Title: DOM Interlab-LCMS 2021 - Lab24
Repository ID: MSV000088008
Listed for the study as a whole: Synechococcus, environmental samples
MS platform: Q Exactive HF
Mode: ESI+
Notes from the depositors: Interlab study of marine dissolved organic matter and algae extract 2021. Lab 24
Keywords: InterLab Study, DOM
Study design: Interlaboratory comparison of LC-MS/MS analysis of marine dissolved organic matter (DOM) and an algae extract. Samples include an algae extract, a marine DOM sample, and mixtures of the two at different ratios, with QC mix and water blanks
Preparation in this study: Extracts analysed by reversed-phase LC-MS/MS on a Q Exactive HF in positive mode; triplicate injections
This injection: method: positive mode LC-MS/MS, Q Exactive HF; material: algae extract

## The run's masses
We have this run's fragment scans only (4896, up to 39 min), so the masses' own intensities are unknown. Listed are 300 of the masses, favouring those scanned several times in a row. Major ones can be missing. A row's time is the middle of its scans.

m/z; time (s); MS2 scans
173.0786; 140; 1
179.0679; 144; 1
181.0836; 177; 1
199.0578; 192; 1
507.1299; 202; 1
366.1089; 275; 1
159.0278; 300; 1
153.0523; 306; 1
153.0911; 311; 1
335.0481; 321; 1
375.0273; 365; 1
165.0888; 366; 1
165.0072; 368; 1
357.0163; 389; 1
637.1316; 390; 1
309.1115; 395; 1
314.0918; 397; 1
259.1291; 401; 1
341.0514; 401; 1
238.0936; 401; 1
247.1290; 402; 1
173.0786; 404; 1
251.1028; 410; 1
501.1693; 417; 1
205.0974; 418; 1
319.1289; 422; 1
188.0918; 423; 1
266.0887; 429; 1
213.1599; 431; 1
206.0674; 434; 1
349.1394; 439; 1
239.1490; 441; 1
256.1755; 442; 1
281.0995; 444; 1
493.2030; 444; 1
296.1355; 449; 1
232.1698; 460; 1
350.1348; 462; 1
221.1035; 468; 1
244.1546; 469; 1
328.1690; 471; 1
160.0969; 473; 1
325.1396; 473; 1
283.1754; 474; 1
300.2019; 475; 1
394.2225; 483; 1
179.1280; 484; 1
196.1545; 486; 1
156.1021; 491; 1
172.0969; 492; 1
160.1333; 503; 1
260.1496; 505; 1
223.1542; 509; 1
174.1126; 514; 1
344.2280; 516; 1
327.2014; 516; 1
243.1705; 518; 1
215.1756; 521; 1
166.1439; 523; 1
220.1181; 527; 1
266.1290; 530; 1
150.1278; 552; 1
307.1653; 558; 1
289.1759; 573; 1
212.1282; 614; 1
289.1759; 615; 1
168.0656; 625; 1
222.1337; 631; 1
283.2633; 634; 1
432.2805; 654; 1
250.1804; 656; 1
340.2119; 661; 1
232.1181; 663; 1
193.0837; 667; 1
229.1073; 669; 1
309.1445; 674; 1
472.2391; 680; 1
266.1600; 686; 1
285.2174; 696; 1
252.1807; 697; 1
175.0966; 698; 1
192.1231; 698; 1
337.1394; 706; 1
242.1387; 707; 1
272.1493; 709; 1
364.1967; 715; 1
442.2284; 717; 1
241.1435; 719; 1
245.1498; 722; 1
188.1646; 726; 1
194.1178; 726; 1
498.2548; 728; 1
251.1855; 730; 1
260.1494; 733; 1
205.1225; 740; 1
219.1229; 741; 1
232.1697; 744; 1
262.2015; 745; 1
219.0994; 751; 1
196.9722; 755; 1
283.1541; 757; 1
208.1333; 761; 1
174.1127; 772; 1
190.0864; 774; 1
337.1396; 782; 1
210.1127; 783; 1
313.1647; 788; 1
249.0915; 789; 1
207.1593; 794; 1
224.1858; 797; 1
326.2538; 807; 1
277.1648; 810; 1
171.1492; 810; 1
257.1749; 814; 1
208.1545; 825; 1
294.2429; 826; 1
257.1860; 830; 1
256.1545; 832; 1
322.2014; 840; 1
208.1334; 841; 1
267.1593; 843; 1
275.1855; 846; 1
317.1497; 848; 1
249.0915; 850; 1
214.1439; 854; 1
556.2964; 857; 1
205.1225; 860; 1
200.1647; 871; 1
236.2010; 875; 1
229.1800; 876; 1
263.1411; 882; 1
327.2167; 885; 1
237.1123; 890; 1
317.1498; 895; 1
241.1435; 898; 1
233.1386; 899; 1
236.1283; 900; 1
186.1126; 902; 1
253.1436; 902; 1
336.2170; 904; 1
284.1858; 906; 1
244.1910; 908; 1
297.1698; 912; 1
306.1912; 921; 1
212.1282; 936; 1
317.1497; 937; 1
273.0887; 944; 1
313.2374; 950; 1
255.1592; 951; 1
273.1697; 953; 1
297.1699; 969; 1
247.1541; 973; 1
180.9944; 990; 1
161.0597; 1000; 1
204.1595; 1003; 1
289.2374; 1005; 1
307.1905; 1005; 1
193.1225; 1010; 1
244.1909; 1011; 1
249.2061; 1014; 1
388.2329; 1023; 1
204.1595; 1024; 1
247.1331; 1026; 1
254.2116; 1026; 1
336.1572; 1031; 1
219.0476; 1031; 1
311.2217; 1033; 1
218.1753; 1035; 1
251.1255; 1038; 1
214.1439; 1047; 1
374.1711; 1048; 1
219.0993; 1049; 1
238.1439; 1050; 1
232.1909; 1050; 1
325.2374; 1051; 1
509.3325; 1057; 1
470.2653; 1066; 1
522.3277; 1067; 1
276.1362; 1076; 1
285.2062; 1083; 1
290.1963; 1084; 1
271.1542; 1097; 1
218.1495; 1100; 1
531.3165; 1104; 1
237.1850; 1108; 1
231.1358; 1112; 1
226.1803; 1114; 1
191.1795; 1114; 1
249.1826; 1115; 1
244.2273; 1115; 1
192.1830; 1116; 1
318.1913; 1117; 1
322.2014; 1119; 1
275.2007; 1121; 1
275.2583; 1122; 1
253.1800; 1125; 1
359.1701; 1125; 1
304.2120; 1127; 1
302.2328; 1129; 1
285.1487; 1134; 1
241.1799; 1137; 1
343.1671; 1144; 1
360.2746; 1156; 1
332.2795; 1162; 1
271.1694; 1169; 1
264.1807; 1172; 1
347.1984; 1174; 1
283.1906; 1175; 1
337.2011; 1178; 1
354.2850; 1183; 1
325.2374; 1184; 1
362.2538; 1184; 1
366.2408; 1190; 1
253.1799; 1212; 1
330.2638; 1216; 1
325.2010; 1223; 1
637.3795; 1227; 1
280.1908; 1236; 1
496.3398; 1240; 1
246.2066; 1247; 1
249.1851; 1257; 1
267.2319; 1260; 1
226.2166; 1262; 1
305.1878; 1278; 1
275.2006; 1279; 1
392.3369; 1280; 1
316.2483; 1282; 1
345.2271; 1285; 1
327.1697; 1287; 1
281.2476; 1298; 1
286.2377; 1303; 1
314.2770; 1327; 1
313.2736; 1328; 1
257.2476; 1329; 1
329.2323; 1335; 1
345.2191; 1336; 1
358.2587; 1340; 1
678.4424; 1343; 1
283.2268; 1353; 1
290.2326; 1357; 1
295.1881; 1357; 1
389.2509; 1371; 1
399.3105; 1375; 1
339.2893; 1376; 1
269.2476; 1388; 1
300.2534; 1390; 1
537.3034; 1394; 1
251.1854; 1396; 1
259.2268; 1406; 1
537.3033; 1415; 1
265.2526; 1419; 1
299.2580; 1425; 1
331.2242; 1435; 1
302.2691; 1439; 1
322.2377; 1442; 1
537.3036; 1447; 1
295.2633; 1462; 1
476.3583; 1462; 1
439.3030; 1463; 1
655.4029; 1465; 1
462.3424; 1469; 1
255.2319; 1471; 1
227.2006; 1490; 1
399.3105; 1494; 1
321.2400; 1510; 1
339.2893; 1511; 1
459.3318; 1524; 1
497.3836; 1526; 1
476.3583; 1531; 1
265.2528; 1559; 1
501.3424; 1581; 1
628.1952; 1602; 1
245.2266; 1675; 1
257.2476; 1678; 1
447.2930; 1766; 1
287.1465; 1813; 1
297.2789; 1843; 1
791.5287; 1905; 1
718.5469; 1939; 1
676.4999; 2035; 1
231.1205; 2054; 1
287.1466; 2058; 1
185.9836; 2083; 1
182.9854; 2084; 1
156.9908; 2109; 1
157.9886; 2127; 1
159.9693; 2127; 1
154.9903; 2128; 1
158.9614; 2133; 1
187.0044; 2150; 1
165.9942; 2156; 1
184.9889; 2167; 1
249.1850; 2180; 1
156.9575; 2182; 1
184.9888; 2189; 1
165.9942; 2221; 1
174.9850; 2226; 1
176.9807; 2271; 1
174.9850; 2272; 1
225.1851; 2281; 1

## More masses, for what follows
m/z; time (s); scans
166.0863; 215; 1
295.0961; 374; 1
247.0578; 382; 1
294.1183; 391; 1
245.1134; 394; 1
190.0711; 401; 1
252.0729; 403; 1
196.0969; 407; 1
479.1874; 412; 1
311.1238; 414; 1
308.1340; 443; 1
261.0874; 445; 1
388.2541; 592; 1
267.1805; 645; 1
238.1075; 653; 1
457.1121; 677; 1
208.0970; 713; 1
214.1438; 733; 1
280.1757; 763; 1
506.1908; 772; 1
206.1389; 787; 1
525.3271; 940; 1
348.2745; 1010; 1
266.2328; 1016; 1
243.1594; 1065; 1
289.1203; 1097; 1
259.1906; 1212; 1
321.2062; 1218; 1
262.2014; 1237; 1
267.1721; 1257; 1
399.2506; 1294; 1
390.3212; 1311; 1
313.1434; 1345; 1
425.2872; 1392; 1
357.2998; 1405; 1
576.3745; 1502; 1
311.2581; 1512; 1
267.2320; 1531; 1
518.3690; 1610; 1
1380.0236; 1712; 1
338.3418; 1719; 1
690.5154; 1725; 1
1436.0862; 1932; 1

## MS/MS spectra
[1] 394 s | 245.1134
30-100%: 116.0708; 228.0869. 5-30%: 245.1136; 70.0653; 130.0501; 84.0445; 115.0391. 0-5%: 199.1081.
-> Tentatively gamma-Glutamylproline, NC(CCC(=O)N1CCCC1C(=O)O)C(=O)O (C10H16N2O5, [M+H]+). (p = 0.62). Class: Carboxylic acids and derivatives.
Possible structures for C10H16N2O5 [M+H]+ (probability): gamma-Glutamylproline, NC(CCC(=O)N1CCCC1C(=O)O)C(=O)O 62%; Glu-Pro, NC(CCC(=O)O)C(=O)N1CCCC1C(=O)O 4%; other 34%
Peak assignments: 245.1136 C10H17N2O5+ (precursor); 228.0869 C10H14NO5+ loss of NH3; 199.1081 C9H15N2O3+ loss of CH2O2; 130.0501 C5H8NO3+; 116.0708 C5H10NO2+; 115.0391 C5H7O3+; 84.0445 C4H6NO+; 70.0653 C4H8N+

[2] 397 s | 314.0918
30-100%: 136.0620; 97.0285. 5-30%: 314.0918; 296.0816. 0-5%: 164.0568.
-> Level 2: 5'-Deoxy-5'-(methylsulfinyl)adenosine | C11H15N5O4S | [M+H]+ | CS(=O)CC1OC(n2cnc3c(N)ncnc32)C(O)C1O. (5'-deoxyribonucleosides).
Peak assignments: 314.0918 C11H16N5O4S+ (precursor); 164.0568 C6H6N5O+; 136.0620 C5H6N5+ protonated adenine; 97.0285 C5H5O2+

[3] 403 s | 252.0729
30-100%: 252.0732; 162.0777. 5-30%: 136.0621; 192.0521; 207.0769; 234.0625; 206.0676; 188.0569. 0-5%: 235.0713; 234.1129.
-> Tentatively 2-(9H-purin-6-ylamino)butanedioic acid, O=C(O)CC(Nc1ncnc2[nH]cnc12)C(=O)O (C9H9N5O4, [M+H]+). (p = 0.66). Class: Carboxylic acids and derivatives.
Possible structures for C9H9N5O4 [M+H]+ (probability): 2-(9H-purin-6-ylamino)butanedioic acid, O=C(O)CC(Nc1ncnc2[nH]cnc12)C(=O)O 66%; other 34%
Peak assignments: 252.0732 C9H10N5O4+ (precursor); 234.0625 C9H8N5O3+ loss of H2O; 206.0676 C8H8N5O2+ loss of CH2O2; 192.0521 C7H6N5O2+ loss of C2H4O2; 188.0569 C8H6N5O+ loss of CH2O2 + H2O; 162.0777 C7H8N5+ loss of C2H2O4; 136.0621 C5H6N5+

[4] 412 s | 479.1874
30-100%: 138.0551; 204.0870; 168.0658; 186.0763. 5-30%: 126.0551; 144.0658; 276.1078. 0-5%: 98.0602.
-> Likely (NAG)(NAM)-None, CC(=O)NC1C(OC2C(CO)OC(O)C(NC(C)=O)C2OC(C)C(=O)O)OC(CO)C(O)C1O or a close isomer (C19H32N2O13, [M+H-H2O]+). (p = 0.82). Class: Organooxygen compounds.
Possible structures (probability): (NAG)(NAM)-None, CC(=O)NC1C(OC2C(CO)OC(O)C(NC(C)=O)C2OC(C)C(=O)O)OC(CO)C(O)C1O as [M+H-H2O]+ 48%; (NAG)(anNAM)-None, CC(=O)NC1C(OC2C3COC(O3)C(NC(C)=O)C2OC(C)C(=O)O)OC(CO)C(O)C1O as [M+H]+ 7%; beta-MurNAc-(1->4)-GlcpNAc, CC(=O)NC1C(O)OC(CO)C(OC2OC(CO)C(O)C(OC(C)C(=O)O)C2NC(C)=O)C1O as [M+H-H2O]+ 7%; CC(=O)NC1C(OC(=O)C(C)OC2C(O)C(CO)OC(O)C2NC(C)=O)OC(CO)C(O)C1O as [M+H-H2O]+ 3%; other 35%
Peak assignments: 276.1078 C11H18NO7+; 204.0870 C8H14NO5+; 186.0763 C8H12NO4+; 168.0658 C8H10NO3+; 144.0658 C6H10NO3+; 138.0551 C7H8NO2+; 126.0551 C6H8NO2+; 98.0602 C5H8NO+

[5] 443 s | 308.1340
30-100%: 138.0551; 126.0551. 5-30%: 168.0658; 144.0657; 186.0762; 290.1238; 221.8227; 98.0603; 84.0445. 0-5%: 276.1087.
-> [M+H]+ of C12H21NO8; a weak lead is COC1OC(CO)C(O)C(OC(C)C(=O)O)C1NC(C)=O or something close to it. (p = 0.51). Class: Organooxygen compounds.
Possible structures for C12H21NO8 [M+H]+ (probability): COC1OC(CO)C(O)C(OC(C)C(=O)O)C1NC(C)=O 38%; other 62%
Peak assignments: 290.1238 C12H20NO7+ loss of H2O; 276.1087 C11H18NO7+ loss of CH4O; 186.0762 C8H12NO4+; 168.0658 C8H10NO3+; 144.0657 C6H10NO3+; 138.0551 C7H8NO2+; 126.0551 C6H8NO2+; 98.0603 C5H8NO+; 84.0445 C4H6NO+

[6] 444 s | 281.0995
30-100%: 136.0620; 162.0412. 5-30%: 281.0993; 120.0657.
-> Tentatively 3-hydroxy-2-(7H-purin-6-ylcarbamoylamino)butanoic acid, CC(O)C(NC(=O)Nc1ncnc2nc[nH]c12)C(=O)O (C10H12N6O4, [M+H]+). (p = 0.66).
Possible structures for C10H12N6O4 [M+H]+ (probability): 3-hydroxy-2-(7H-purin-6-ylcarbamoylamino)butanoic acid, CC(O)C(NC(=O)Nc1ncnc2nc[nH]c12)C(=O)O 66%; other 34%
Peak assignments: 281.0993 C10H13N6O4+ (precursor); 162.0412 C6H4N5O+; 136.0620 C5H6N5+; 120.0657 C4H10NO3+

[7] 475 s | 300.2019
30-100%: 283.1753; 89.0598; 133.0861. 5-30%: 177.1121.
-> Best structure, with high confidence: Hexaethylene glycol, OCCOCCOCCOCCOCCOCCO (C12H26O7, [M+NH4]+). (p = 0.94). Class: Organooxygen compounds.
Possible structures for C12H26O7 [M+NH4]+ (probability): Hexaethylene glycol, OCCOCCOCCOCCOCCOCCO 94%; other 6%
Peak assignments: 283.1753 C12H27O7+ loss of NH3; 133.0861 C6H13O3+ (piece *CCOCCOCCO); 89.0598 C4H9O2+ (piece *CCOCCO)

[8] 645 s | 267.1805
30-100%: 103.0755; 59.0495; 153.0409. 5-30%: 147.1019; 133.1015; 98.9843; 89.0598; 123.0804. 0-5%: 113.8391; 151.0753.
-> Tentatively 2,5,8,11,14,17-Hexaoxaoctadecane, COCCOCCOCCOCCOCCOC (C12H26O6, [M+H]+). (p = 0.54). Class: Organooxygen compounds.
Possible structures for C12H26O6 [M+H]+ (probability): 2,5,8,11,14,17-Hexaoxaoctadecane, COCCOCCOCCOCCOCCOC 54%; other 46%
Peak assignments: 151.0753 C9H11O2+; 147.1019 C7H15O3+; 133.1015 C10H13+; 123.0804 C8H11O+; 103.0755 C5H11O2+; 89.0598 C4H9O2+; 59.0495 C3H7O+

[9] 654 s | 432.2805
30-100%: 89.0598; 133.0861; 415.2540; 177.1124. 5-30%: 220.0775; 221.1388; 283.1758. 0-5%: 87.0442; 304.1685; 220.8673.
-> Likely Nonaethylene glycol, OCCOCCOCCOCCOCCOCCOCCOCCOCCO (C18H38O10, [M+NH4]+). (p = 0.86). Class: Organooxygen compounds.
Possible structures for C18H38O10 [M+NH4]+ (probability): Nonaethylene glycol, OCCOCCOCCOCCOCCOCCOCCOCCOCCO 86%; other 14%
Peak assignments: 415.2540 C18H39O10+ loss of NH3; 283.1758 C12H27O7+ (piece *OCCOCCOCCOCCOCCOCCO); 221.1388 C10H21O5+ (piece *CCOCCOCCOCCOCCO); 177.1124 C8H17O4+ (piece *CCOCCOCCOCCO); 133.0861 C6H13O3+ (piece *CCOCCOCCO); 89.0598 C4H9O2+ (piece *CCOCCO); 87.0442 C4H7O2+

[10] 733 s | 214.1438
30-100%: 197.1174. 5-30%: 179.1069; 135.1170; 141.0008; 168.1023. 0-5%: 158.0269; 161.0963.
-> Likely Loliolide, CC1(C)CC(O)CC2(C)OC(=O)C=C12 (C11H16O3, [M+NH4]+). (p = 0.74).
Possible structures for C11H16O3 [M+NH4]+ (probability): Loliolide, CC1(C)CC(O)CC2(C)OC(=O)C=C12 74%; 8-hydroxy-5,5-dimethyl-4-oxatricyclo[5.2.1.02,6]decan-3-one, CC1(C)OC(=O)C2C3CC(O)C(C3)C21 7%; other 19%
Peak assignments: 197.1174 C11H17O3+ loss of NH3; 179.1069 C11H15O2+ loss of H2O + NH3; 168.1023 C9H14NO2+ loss of C2H6O; 161.0963 C11H13O+ loss of 2 H2O + NH3; 135.1170 C10H15+ loss of CH5NO3

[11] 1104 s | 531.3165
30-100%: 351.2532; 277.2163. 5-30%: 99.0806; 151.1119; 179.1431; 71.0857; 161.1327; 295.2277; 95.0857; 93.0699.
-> Tentatively the lipid MGMG 18:3;O (C27H46O10, [M+H]+). (p = 0.57).
Peak assignments: 351.2532 C21H35O4+; 295.2277 C18H31O3+; 277.2163 C18H29O2+; 179.1431 C12H19O+; 161.1327 C12H17+; 151.1119 C10H15O+; 99.0806 C6H11O+; 95.0857 C7H11+; 93.0699 C7H9+; 71.0857 C5H11+

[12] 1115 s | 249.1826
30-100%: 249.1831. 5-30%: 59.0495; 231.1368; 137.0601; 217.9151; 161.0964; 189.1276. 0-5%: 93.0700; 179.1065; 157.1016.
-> [M+Na]+ of C14H26O2; a weak lead is 2,4,7,9-Tetramethyl-5-decyne-4,7-diol, CC(C)CC(C)(O)C#CC(C)(O)CC(C)C or something close to it.

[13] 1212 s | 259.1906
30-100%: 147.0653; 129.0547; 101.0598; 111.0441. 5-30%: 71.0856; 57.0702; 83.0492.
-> Likely Mono(2-ethylhexyl) adipate, CCCCC(CC)COC(=O)CCCCC(=O)O or a close isomer (C14H26O4, [M+H]+). (p = 0.82).
Possible structures for C14H26O4 [M+H]+ (probability): Mono(2-ethylhexyl) adipate, CCCCC(CC)COC(=O)CCCCC(=O)O 40%; Diisobutyl adipate, CC(C)COC(=O)CCCCC(=O)OCC(C)C 4%; other 56%
Peak assignments: 147.0653 C6H11O4+; 129.0547 C6H9O3+; 111.0441 C6H7O2+; 101.0598 C5H9O2+; 83.0492 C5H7O+; 71.0856 C5H11+; 57.0702 C4H9+

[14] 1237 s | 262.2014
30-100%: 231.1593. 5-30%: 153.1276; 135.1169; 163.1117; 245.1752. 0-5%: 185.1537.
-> [M+NH4]+ of C13H24O4; a weak lead is Dimethyl undecanedioate, COC(=O)CCCCCCCCCC(=O)OC or something close to it. (p = 0.52).
Possible structures for C13H24O4 [M+NH4]+ (probability): Dimethyl undecanedioate, COC(=O)CCCCCCCCCC(=O)OC 45%; Brassylic acid, O=C(O)CCCCCCCCCCCC(=O)O 3%; 12-methoxy-12-oxododecanoic acid, COC(=O)CCCCCCCCCCC(=O)O 3%; other 49%
Peak assignments: 245.1752 C13H25O4+ loss of NH3; 231.1593 C12H23O4+ loss of CH5N; 185.1537 C11H21O2+ loss of C2H7NO2; 163.1117 C11H15O+; 153.1276 C10H17O+; 135.1169 C10H15+

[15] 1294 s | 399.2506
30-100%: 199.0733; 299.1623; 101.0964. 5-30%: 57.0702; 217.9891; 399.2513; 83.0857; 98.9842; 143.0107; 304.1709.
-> Best structure, with high confidence: Tri(butoxyethyl)phosphate, CCCCOCCOP(=O)(OCCOCCCC)OCCOCCCC (C18H39O7P, [M+H]+). (p = 0.94).
Possible structures for C18H39O7P [M+H]+ (probability): Tri(butoxyethyl)phosphate, CCCCOCCOP(=O)(OCCOCCCC)OCCOCCCC 94%; other 6%
Peak assignments: 399.2513 C18H40O7P+ (precursor); 299.1623 C12H28O6P+ (piece *OP(=O)(OCCOCCCC)OCCOCCCC); 199.0733 C6H16O5P+; 143.0107 C2H8O5P+; 101.0964 C6H13O+ (piece *CCOCCCC); 98.9842 H4O4P+; 83.0857 C6H11+; 57.0702 C4H9+ (piece *CCCC)

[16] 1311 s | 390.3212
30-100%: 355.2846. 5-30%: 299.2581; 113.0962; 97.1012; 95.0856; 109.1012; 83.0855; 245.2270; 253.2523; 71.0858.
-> Tentatively the lipid MG 18:1;O (C21H40O5, [M+NH4]+). (p = 0.52).
Peak assignments: 355.2846 C21H39O4+ loss of H2O + NH3; 299.2581 C18H35O3+ loss of C3H9NO2; 253.2523 C17H33O+; 245.2270 C18H29+; 113.0962 C7H13O+; 109.1012 C8H13+; 97.1012 C7H13+; 95.0856 C7H11+; 83.0855 C6H11+; 71.0858 C5H11+

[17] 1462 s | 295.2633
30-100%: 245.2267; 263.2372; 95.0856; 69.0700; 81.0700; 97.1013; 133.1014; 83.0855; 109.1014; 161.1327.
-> Tentatively the lipid FA 18:1;O methyl ester (C19H36O3, [M+H-H2O]+). (p = 0.65).
Peak assignments: 263.2372 C18H31O+ loss of CH4O; 245.2267 C18H29+; 161.1327 C12H17+; 133.1014 C10H13+; 109.1014 C8H13+; 97.1013 C7H13+; 95.0856 C7H11+; 83.0855 C6H11+; 81.0700 C6H9+; 69.0700 C5H9+

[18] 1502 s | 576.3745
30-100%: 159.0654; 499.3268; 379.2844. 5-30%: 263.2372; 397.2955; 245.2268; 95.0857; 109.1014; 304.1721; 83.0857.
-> [M+NH4]+ of C29H50O10; a weak lead is 2,3-diacetyloxypropyl 9,10-diacetyloxyoctadecanoate, CCCCCCCCC(OC(C)=O)C(CCCCCCCC(=O)OCC(COC(C)=O)OC(C)=O)OC(C)=O or something close to it. (p = 0.52).
Possible structures for C29H50O10 [M+NH4]+ (probability): 2,3-diacetyloxypropyl 9,10-diacetyloxyoctadecanoate, CCCCCCCCC(OC(C)=O)C(CCCCCCCC(=O)OCC(COC(C)=O)OC(C)=O)OC(C)=O 30%; 1,3-diacetyloxypropan-2-yl 9,10-diacetyloxyoctadecanoate, CCCCCCCCC(OC(C)=O)C(CCCCCCCC(=O)OC(COC(C)=O)COC(C)=O)OC(C)=O 6%; other 64%
Peak assignments: 499.3268 C27H47O8+ loss of C2H7NO2; 397.2955 C23H41O5+; 379.2844 C23H39O4+; 263.2372 C18H31O+; 245.2268 C18H29+; 159.0654 C7H11O4+; 109.1014 C8H13+; 95.0857 C7H11+; 83.0857 C6H11+

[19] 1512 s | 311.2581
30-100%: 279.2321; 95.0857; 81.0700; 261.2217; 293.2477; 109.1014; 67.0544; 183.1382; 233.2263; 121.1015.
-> Tentatively the lipid FA 18:2;O methyl ester (C19H34O3, [M+H]+). (p = 0.51).
Peak assignments: 293.2477 C19H33O2+ loss of H2O; 279.2321 C18H31O2+ loss of CH4O; 261.2217 C18H29O+; 233.2263 C17H29+ loss of C2H6O3; 183.1382 C11H19O2+; 109.1014 C8H13+; 95.0857 C7H11+; 81.0700 C6H9+; 67.0544 C5H7+

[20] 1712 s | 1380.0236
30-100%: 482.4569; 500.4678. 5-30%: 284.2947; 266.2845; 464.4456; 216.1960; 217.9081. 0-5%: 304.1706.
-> Tentatively the lipid HexCer 31:1;O4 (C37H71NO10, [2M+H]+). Another ion of the same compound would help confirm this. (p = 0.67).
Peak assignments: 500.4678 C30H62NO4+; 482.4569 C30H60NO3+; 464.4456 C30H58NO2+; 304.1706 C21H22NO+; 284.2947 C18H38NO+; 266.2845 C18H36N+; 216.1960 C12H26NO2+

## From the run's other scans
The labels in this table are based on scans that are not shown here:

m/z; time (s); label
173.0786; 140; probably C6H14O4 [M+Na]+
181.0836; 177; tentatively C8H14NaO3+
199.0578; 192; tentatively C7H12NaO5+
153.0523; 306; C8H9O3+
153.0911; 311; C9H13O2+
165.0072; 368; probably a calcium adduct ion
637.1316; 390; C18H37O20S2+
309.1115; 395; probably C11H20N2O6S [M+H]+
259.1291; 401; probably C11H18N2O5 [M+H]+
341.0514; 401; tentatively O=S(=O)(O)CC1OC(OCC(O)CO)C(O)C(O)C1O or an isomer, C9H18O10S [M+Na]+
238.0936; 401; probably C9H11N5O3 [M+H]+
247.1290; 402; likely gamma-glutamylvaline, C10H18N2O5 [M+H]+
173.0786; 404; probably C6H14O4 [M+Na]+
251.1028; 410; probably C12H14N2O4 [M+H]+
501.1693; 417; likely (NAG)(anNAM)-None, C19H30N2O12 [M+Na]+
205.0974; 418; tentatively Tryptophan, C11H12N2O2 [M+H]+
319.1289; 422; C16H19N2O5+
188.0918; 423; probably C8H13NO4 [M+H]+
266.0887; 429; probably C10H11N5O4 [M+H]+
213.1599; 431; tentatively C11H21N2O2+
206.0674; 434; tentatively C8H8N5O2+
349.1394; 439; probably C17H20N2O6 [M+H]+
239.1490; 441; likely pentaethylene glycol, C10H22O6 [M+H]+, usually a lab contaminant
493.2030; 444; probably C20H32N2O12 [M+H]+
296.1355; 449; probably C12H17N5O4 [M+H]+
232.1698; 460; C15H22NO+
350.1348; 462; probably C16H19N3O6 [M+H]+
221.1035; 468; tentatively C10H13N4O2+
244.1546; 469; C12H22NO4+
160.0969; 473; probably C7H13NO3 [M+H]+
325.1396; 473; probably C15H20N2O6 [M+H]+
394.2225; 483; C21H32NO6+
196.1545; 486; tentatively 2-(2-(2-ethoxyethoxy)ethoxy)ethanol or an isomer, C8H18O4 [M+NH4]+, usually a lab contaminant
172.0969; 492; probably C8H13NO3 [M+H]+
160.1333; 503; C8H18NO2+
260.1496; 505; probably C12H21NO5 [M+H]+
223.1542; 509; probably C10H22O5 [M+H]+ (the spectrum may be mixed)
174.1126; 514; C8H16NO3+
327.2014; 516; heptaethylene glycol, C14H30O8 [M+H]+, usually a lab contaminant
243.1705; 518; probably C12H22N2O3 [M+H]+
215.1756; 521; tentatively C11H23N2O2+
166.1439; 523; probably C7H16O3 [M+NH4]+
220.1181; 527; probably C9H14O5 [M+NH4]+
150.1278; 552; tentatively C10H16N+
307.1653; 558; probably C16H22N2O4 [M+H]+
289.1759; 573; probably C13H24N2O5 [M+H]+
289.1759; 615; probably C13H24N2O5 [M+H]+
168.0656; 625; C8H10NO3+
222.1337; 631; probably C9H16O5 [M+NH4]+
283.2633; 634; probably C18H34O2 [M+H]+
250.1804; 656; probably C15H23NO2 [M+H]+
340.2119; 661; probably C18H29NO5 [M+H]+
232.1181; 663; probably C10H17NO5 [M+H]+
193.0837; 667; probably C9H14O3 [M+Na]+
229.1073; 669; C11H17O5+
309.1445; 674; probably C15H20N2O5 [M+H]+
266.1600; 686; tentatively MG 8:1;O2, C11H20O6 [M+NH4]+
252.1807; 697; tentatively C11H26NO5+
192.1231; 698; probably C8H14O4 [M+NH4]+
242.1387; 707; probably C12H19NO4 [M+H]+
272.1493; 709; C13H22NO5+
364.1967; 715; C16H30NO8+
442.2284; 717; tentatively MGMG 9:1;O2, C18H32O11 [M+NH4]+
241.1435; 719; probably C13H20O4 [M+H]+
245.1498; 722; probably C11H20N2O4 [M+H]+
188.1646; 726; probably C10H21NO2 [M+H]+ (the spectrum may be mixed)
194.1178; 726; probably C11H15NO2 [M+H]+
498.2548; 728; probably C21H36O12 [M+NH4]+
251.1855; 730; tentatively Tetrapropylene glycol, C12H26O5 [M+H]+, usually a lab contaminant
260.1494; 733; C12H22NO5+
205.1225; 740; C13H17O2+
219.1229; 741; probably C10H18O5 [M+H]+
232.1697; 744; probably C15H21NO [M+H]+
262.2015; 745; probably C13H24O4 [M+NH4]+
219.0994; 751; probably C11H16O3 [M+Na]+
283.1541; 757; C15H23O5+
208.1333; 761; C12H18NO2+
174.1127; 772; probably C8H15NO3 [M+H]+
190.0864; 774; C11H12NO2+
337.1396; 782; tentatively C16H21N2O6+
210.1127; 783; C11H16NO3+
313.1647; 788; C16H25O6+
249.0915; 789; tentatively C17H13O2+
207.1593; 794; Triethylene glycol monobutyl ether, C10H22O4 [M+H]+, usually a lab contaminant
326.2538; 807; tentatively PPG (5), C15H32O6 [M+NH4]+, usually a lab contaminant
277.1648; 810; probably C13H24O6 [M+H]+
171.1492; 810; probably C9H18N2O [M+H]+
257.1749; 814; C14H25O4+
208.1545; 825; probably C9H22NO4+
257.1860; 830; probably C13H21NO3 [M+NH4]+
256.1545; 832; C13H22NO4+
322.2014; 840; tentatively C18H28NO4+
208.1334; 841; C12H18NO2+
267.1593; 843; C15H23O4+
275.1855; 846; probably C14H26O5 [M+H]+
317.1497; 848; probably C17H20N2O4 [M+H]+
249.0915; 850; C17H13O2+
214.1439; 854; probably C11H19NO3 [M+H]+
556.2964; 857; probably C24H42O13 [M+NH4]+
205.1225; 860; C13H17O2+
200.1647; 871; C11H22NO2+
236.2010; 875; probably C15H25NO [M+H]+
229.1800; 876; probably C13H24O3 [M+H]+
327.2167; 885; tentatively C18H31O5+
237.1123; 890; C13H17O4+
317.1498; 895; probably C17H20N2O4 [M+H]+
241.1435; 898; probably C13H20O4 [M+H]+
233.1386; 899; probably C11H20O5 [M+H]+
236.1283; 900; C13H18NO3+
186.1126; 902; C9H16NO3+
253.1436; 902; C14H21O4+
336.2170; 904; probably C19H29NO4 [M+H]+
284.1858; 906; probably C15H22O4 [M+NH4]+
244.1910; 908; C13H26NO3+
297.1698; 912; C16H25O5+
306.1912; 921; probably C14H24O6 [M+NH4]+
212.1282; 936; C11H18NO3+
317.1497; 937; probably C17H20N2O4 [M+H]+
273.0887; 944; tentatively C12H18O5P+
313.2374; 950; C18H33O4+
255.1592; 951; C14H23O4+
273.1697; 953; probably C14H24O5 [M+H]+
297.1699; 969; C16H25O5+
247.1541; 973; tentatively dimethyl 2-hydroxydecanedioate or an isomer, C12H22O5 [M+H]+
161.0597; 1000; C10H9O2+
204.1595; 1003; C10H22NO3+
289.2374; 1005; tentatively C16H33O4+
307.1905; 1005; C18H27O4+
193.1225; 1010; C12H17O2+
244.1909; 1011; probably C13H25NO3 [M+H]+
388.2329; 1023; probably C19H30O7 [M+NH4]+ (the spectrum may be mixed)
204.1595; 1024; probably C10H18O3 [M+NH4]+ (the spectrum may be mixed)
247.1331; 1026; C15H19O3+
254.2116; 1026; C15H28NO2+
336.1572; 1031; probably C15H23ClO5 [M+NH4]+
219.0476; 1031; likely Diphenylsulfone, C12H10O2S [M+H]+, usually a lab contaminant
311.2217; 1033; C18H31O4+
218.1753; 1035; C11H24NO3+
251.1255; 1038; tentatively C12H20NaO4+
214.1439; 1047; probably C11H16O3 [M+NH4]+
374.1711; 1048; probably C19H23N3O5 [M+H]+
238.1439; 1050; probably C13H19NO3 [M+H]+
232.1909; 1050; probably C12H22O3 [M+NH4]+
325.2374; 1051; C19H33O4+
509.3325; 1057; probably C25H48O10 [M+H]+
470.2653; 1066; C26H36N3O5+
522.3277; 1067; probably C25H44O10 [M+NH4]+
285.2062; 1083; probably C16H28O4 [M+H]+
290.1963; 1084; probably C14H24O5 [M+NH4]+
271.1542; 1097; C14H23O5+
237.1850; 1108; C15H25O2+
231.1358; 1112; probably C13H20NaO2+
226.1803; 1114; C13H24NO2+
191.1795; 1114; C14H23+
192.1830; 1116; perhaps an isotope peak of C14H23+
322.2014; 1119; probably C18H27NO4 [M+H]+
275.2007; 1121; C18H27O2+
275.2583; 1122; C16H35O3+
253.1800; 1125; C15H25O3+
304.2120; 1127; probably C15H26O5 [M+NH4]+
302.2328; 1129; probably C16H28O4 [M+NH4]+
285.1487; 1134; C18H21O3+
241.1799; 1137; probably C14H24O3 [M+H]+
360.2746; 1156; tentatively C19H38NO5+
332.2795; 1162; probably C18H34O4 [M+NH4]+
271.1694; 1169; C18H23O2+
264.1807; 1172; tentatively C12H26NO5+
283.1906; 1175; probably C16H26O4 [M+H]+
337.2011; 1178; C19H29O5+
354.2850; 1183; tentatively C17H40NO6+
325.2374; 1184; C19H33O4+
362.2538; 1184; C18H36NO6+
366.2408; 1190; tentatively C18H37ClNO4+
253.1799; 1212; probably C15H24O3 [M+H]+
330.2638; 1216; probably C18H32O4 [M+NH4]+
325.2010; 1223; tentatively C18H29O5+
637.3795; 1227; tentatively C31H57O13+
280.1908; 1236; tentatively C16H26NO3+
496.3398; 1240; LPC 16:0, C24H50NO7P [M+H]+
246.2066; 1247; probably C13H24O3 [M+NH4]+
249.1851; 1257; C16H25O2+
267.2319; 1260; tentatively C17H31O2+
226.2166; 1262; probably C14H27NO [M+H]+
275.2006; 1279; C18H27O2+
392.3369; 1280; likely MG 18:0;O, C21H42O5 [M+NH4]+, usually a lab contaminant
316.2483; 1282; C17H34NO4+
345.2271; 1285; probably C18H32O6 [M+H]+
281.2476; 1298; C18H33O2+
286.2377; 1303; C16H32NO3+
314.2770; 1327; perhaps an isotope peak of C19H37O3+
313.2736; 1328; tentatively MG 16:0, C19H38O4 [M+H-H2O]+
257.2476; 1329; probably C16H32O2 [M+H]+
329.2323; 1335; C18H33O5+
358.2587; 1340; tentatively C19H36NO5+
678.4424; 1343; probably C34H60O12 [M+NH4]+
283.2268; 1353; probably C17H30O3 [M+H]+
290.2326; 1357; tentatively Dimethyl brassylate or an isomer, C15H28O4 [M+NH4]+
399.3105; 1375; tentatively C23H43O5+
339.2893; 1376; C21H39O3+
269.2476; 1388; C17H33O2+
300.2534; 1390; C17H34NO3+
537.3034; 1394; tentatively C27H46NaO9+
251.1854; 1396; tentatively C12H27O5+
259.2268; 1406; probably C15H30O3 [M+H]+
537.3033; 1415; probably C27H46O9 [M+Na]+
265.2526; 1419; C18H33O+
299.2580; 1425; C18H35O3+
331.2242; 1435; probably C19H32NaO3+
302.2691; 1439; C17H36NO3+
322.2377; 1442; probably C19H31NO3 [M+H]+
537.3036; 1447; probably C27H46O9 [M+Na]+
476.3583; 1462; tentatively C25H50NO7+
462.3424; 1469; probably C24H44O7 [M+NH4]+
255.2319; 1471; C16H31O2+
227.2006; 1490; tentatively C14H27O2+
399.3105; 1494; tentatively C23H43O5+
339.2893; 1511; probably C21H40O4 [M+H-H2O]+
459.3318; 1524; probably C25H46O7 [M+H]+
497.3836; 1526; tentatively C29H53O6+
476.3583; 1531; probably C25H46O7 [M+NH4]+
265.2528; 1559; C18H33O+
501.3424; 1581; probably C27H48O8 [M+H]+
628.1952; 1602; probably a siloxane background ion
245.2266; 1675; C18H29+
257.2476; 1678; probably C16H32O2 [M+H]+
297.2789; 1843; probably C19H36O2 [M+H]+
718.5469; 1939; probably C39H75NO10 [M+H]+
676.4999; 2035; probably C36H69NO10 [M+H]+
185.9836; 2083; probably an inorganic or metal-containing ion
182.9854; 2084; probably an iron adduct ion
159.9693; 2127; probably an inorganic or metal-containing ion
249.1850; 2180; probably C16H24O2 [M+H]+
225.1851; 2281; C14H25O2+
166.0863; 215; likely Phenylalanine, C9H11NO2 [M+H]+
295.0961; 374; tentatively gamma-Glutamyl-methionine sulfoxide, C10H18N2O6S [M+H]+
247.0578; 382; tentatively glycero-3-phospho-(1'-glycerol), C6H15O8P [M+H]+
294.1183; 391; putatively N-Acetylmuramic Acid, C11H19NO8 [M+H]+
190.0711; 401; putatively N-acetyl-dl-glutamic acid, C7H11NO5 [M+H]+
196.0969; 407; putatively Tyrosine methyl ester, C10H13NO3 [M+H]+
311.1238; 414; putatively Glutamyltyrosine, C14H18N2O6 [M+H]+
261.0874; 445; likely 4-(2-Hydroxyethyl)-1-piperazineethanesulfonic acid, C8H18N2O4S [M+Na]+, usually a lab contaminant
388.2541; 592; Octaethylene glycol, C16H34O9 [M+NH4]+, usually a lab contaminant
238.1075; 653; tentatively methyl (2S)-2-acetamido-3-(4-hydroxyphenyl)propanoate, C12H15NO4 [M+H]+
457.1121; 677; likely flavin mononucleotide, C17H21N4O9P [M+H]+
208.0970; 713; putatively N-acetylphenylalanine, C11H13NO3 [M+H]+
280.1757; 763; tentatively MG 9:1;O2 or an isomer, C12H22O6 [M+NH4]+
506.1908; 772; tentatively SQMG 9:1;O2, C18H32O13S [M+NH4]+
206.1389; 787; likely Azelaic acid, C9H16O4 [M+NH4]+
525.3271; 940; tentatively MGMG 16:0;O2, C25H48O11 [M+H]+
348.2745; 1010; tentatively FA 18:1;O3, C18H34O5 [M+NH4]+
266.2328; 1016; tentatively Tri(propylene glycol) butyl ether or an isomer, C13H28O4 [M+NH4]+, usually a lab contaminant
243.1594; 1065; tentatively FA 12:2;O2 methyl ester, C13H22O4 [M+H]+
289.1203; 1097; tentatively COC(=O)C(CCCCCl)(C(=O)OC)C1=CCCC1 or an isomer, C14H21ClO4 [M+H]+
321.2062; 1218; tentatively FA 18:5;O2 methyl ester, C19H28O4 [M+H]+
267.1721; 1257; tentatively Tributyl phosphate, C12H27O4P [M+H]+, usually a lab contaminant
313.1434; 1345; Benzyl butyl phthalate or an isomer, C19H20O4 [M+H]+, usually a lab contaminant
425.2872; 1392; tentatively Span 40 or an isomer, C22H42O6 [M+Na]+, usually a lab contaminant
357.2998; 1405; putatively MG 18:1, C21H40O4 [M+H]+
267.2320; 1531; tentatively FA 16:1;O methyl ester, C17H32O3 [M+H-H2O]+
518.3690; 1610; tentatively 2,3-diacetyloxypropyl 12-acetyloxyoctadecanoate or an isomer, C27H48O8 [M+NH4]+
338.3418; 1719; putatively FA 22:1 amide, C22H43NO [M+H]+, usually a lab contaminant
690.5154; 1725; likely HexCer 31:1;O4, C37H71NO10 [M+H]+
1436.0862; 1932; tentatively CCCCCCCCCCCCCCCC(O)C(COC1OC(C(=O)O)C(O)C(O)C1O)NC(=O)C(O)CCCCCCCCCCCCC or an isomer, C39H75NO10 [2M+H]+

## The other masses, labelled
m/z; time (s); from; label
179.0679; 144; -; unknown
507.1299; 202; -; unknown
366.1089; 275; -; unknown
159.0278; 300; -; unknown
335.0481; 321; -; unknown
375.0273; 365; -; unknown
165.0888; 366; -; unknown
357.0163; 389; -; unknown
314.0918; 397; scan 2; putatively 5'-Deoxy-5'-(methylsulfinyl)adenosine, C11H15N5O4S [M+H]+
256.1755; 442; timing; probably [M+NH4]+ of the molecule that gives 239.1490 (likely pentaethylene glycol), usually a lab contaminant
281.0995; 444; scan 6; tentatively 3-hydroxy-2-(7H-purin-6-ylcarbamoylamino)butanoic acid, C10H12N6O4 [M+H]+
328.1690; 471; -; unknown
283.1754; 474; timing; probably [M+H]+ of the molecule that gives 300.2019 (Hexaethylene glycol), usually a lab contaminant
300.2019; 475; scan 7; Hexaethylene glycol, C12H26O7 [M+NH4]+, usually a lab contaminant
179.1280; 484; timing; probably [M+H]+ of the molecule that gives 196.1545 (tentatively 2-(2-(2-ethoxyethoxy)ethoxy)ethanol or an isomer), usually a lab contaminant
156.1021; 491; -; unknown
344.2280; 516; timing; probably [M+NH4]+ of the molecule that gives 327.2014 (heptaethylene glycol), usually a lab contaminant
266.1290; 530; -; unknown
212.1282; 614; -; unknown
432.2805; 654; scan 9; likely Nonaethylene glycol, C18H38O10 [M+NH4]+, usually a lab contaminant
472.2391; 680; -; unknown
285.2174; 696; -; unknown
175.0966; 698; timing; probably [M+H]+ of the molecule that gives 192.1231 (C8H14O4)
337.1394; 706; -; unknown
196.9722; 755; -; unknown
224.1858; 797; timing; probably [M+NH4]+ of the molecule that gives 207.1593 (Triethylene glycol monobutyl ether), usually a lab contaminant
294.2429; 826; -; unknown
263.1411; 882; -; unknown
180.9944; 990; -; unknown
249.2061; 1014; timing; probably [M+H]+ of the molecule that gives 266.2328 (tentatively Tri(propylene glycol) butyl ether or an isomer), usually a lab contaminant
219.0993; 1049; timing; probably [M+Na]+ of the molecule that gives 214.1439 (C11H16O3)
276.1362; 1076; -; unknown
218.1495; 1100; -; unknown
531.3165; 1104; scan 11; tentatively MGMG 18:3;O, C27H46O10 [M+H]+
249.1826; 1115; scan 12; tentatively 2,4,7,9-Tetramethyl-5-decyne-4,7-diol or an isomer, C14H26O2 [M+Na]+, usually a lab contaminant
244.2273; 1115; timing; probably [M+NH4]+ of the molecule that gives 249.1826 (tentatively 2,4,7,9-Tetramethyl-5-decyne-4,7-diol or an isomer), usually a lab contaminant
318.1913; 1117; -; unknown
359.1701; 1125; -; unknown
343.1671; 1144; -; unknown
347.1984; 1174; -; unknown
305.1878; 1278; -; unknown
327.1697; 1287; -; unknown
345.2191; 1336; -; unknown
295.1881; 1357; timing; probably [M+Na]+ of the molecule that gives 290.2326 (tentatively Dimethyl brassylate or an isomer)
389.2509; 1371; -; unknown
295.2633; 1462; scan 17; tentatively FA 18:1;O methyl ester, C19H36O3 [M+H-H2O]+
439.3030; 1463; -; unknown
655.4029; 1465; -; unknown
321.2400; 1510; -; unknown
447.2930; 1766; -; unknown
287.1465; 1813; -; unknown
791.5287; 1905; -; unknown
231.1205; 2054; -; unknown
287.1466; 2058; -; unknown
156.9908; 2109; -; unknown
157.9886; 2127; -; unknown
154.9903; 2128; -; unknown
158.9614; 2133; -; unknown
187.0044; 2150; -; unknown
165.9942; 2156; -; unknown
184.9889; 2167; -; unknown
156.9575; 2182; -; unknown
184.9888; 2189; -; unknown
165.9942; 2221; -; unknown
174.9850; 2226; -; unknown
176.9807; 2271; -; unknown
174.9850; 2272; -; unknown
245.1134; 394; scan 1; tentatively gamma-Glutamylproline, C10H16N2O5 [M+H]+
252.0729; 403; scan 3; tentatively 2-(9H-purin-6-ylamino)butanedioic acid, C9H9N5O4 [M+H]+
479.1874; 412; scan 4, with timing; likely (NAG)(NAM)-None or an isomer, C19H32N2O13 [M+H-H2O]+, though it may just be [M+H]+ of the molecule that gives 501.1693 (likely (NAG)(anNAM)-None)
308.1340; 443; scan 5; tentatively COC1OC(CO)C(O)C(OC(C)C(=O)O)C1NC(C)=O or an isomer, C12H21NO8 [M+H]+
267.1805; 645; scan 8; tentatively 2,5,8,11,14,17-Hexaoxaoctadecane, C12H26O6 [M+H]+, usually a lab contaminant
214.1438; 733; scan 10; likely Loliolide, C11H16O3 [M+NH4]+
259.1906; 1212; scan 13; likely Mono(2-ethylhexyl) adipate or an isomer, C14H26O4 [M+H]+, usually a lab contaminant
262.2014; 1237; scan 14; tentatively Dimethyl undecanedioate or an isomer, C13H24O4 [M+NH4]+, usually a lab contaminant
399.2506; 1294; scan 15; Tri(butoxyethyl)phosphate, C18H39O7P [M+H]+, usually a lab contaminant
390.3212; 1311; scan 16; tentatively MG 18:1;O, C21H40O5 [M+NH4]+
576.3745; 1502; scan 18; tentatively 2,3-diacetyloxypropyl 9,10-diacetyloxyoctadecanoate or an isomer, C29H50O10 [M+NH4]+
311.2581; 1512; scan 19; tentatively FA 18:2;O methyl ester, C19H34O3 [M+H]+
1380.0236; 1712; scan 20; tentatively HexCer 31:1;O4, C37H71NO10 [2M+H]+

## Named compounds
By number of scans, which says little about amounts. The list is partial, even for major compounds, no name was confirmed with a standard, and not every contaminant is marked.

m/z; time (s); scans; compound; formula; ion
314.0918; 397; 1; putatively 5'-Deoxy-5'-(methylsulfinyl)adenosine; C11H15N5O4S; [M+H]+
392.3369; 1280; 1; likely MG 18:0;O, usually a lab contaminant; C21H42O5; [M+NH4]+
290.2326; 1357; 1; tentatively Dimethyl brassylate or an isomer; C15H28O4; [M+NH4]+
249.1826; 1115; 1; tentatively 2,4,7,9-Tetramethyl-5-decyne-4,7-diol or an isomer, usually a lab contaminant; C14H26O2; [M+Na]+
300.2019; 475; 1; Hexaethylene glycol, usually a lab contaminant; C12H26O7; [M+NH4]+
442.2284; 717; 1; tentatively MGMG 9:1;O2; C18H32O11; [M+NH4]+
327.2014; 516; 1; heptaethylene glycol, usually a lab contaminant; C14H30O8; [M+H]+
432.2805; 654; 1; likely Nonaethylene glycol, usually a lab contaminant; C18H38O10; [M+NH4]+
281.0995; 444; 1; tentatively 3-hydroxy-2-(7H-purin-6-ylcarbamoylamino)butanoic acid; C10H12N6O4; [M+H]+
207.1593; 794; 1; Triethylene glycol monobutyl ether, usually a lab contaminant; C10H22O4; [M+H]+
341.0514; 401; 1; tentatively O=S(=O)(O)CC1OC(OCC(O)CO)C(O)C(O)C1O or an isomer; C9H18O10S; [M+Na]+
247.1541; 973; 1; tentatively dimethyl 2-hydroxydecanedioate or an isomer; C12H22O5; [M+H]+
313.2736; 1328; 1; tentatively MG 16:0; C19H38O4; [M+H-H2O]+
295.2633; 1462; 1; tentatively FA 18:1;O methyl ester; C19H36O3; [M+H-H2O]+
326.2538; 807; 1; tentatively PPG (5), usually a lab contaminant; C15H32O6; [M+NH4]+
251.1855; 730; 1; tentatively Tetrapropylene glycol, usually a lab contaminant; C12H26O5; [M+H]+
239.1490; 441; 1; likely pentaethylene glycol, usually a lab contaminant; C10H22O6; [M+H]+
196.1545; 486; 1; tentatively 2-(2-(2-ethoxyethoxy)ethoxy)ethanol or an isomer, usually a lab contaminant; C8H18O4; [M+NH4]+
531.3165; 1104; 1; tentatively MGMG 18:3;O; C27H46O10; [M+H]+
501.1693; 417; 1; likely (NAG)(anNAM)-None; C19H30N2O12; [M+Na]+
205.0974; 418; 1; tentatively Tryptophan; C11H12N2O2; [M+H]+
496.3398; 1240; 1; LPC 16:0; C24H50NO7P; [M+H]+
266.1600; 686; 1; tentatively MG 8:1;O2; C11H20O6; [M+NH4]+
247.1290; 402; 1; likely gamma-glutamylvaline; C10H18N2O5; [M+H]+
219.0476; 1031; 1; likely Diphenylsulfone, usually a lab contaminant; C12H10O2S; [M+H]+
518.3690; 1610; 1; tentatively 2,3-diacetyloxypropyl 12-acetyloxyoctadecanoate or an isomer; C27H48O8; [M+NH4]+
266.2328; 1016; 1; tentatively Tri(propylene glycol) butyl ether or an isomer, usually a lab contaminant; C13H28O4; [M+NH4]+
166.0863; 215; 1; likely Phenylalanine; C9H11NO2; [M+H]+
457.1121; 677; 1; likely flavin mononucleotide; C17H21N4O9P; [M+H]+
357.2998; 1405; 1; putatively MG 18:1; C21H40O4; [M+H]+
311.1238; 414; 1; putatively Glutamyltyrosine; C14H18N2O6; [M+H]+
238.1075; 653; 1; tentatively methyl (2S)-2-acetamido-3-(4-hydroxyphenyl)propanoate; C12H15NO4; [M+H]+
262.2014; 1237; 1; tentatively Dimethyl undecanedioate or an isomer, usually a lab contaminant; C13H24O4; [M+NH4]+
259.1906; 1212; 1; likely Mono(2-ethylhexyl) adipate or an isomer, usually a lab contaminant; C14H26O4; [M+H]+
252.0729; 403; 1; tentatively 2-(9H-purin-6-ylamino)butanedioic acid; C9H9N5O4; [M+H]+
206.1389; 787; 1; likely Azelaic acid; C9H16O4; [M+NH4]+
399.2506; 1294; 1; Tri(butoxyethyl)phosphate, usually a lab contaminant; C18H39O7P; [M+H]+
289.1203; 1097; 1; tentatively COC(=O)C(CCCCCl)(C(=O)OC)C1=CCCC1 or an isomer; C14H21ClO4; [M+H]+
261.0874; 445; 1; likely 4-(2-Hydroxyethyl)-1-piperazineethanesulfonic acid, usually a lab contaminant; C8H18N2O4S; [M+Na]+
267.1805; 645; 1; tentatively 2,5,8,11,14,17-Hexaoxaoctadecane, usually a lab contaminant; C12H26O6; [M+H]+
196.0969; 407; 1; putatively Tyrosine methyl ester; C10H13NO3; [M+H]+
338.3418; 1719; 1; putatively FA 22:1 amide, usually a lab contaminant; C22H43NO; [M+H]+
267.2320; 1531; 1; tentatively FA 16:1;O methyl ester; C17H32O3; [M+H-H2O]+
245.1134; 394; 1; tentatively gamma-Glutamylproline; C10H16N2O5; [M+H]+
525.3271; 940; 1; tentatively MGMG 16:0;O2; C25H48O11; [M+H]+
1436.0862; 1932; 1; tentatively CCCCCCCCCCCCCCCC(O)C(COC1OC(C(=O)O)C(O)C(O)C1O)NC(=O)C(O)CCCCCCCCCCCCC or an isomer; C39H75NO10; [2M+H]+
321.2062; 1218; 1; tentatively FA 18:5;O2 methyl ester; C19H28O4; [M+H]+
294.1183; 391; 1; putatively N-Acetylmuramic Acid; C11H19NO8; [M+H]+
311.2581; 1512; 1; tentatively FA 18:2;O methyl ester; C19H34O3; [M+H]+
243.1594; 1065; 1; tentatively FA 12:2;O2 methyl ester; C13H22O4; [M+H]+
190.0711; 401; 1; putatively N-acetyl-dl-glutamic acid; C7H11NO5; [M+H]+
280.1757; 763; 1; tentatively MG 9:1;O2 or an isomer; C12H22O6; [M+NH4]+
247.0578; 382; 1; tentatively glycero-3-phospho-(1'-glycerol); C6H15O8P; [M+H]+
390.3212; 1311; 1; tentatively MG 18:1;O; C21H40O5; [M+NH4]+
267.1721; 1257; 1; tentatively Tributyl phosphate, usually a lab contaminant; C12H27O4P; [M+H]+
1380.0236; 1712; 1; tentatively HexCer 31:1;O4; C37H71NO10; [2M+H]+
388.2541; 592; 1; Octaethylene glycol, usually a lab contaminant; C16H34O9; [M+NH4]+
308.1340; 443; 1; tentatively COC1OC(CO)C(O)C(OC(C)C(=O)O)C1NC(C)=O or an isomer; C12H21NO8; [M+H]+
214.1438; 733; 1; likely Loliolide; C11H16O3; [M+NH4]+
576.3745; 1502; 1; tentatively 2,3-diacetyloxypropyl 9,10-diacetyloxyoctadecanoate or an isomer; C29H50O10; [M+NH4]+
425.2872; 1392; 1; tentatively Span 40 or an isomer, usually a lab contaminant; C22H42O6; [M+Na]+
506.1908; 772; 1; tentatively SQMG 9:1;O2; C18H32O13S; [M+NH4]+
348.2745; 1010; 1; tentatively FA 18:1;O3; C18H34O5; [M+NH4]+
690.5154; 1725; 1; likely HexCer 31:1;O4; C37H71NO10; [M+H]+
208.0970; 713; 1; putatively N-acetylphenylalanine; C11H13NO3; [M+H]+
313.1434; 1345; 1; Benzyl butyl phthalate or an isomer, usually a lab contaminant; C19H20O4; [M+H]+
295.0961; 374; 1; tentatively gamma-Glutamyl-methionine sulfoxide; C10H18N2O6S; [M+H]+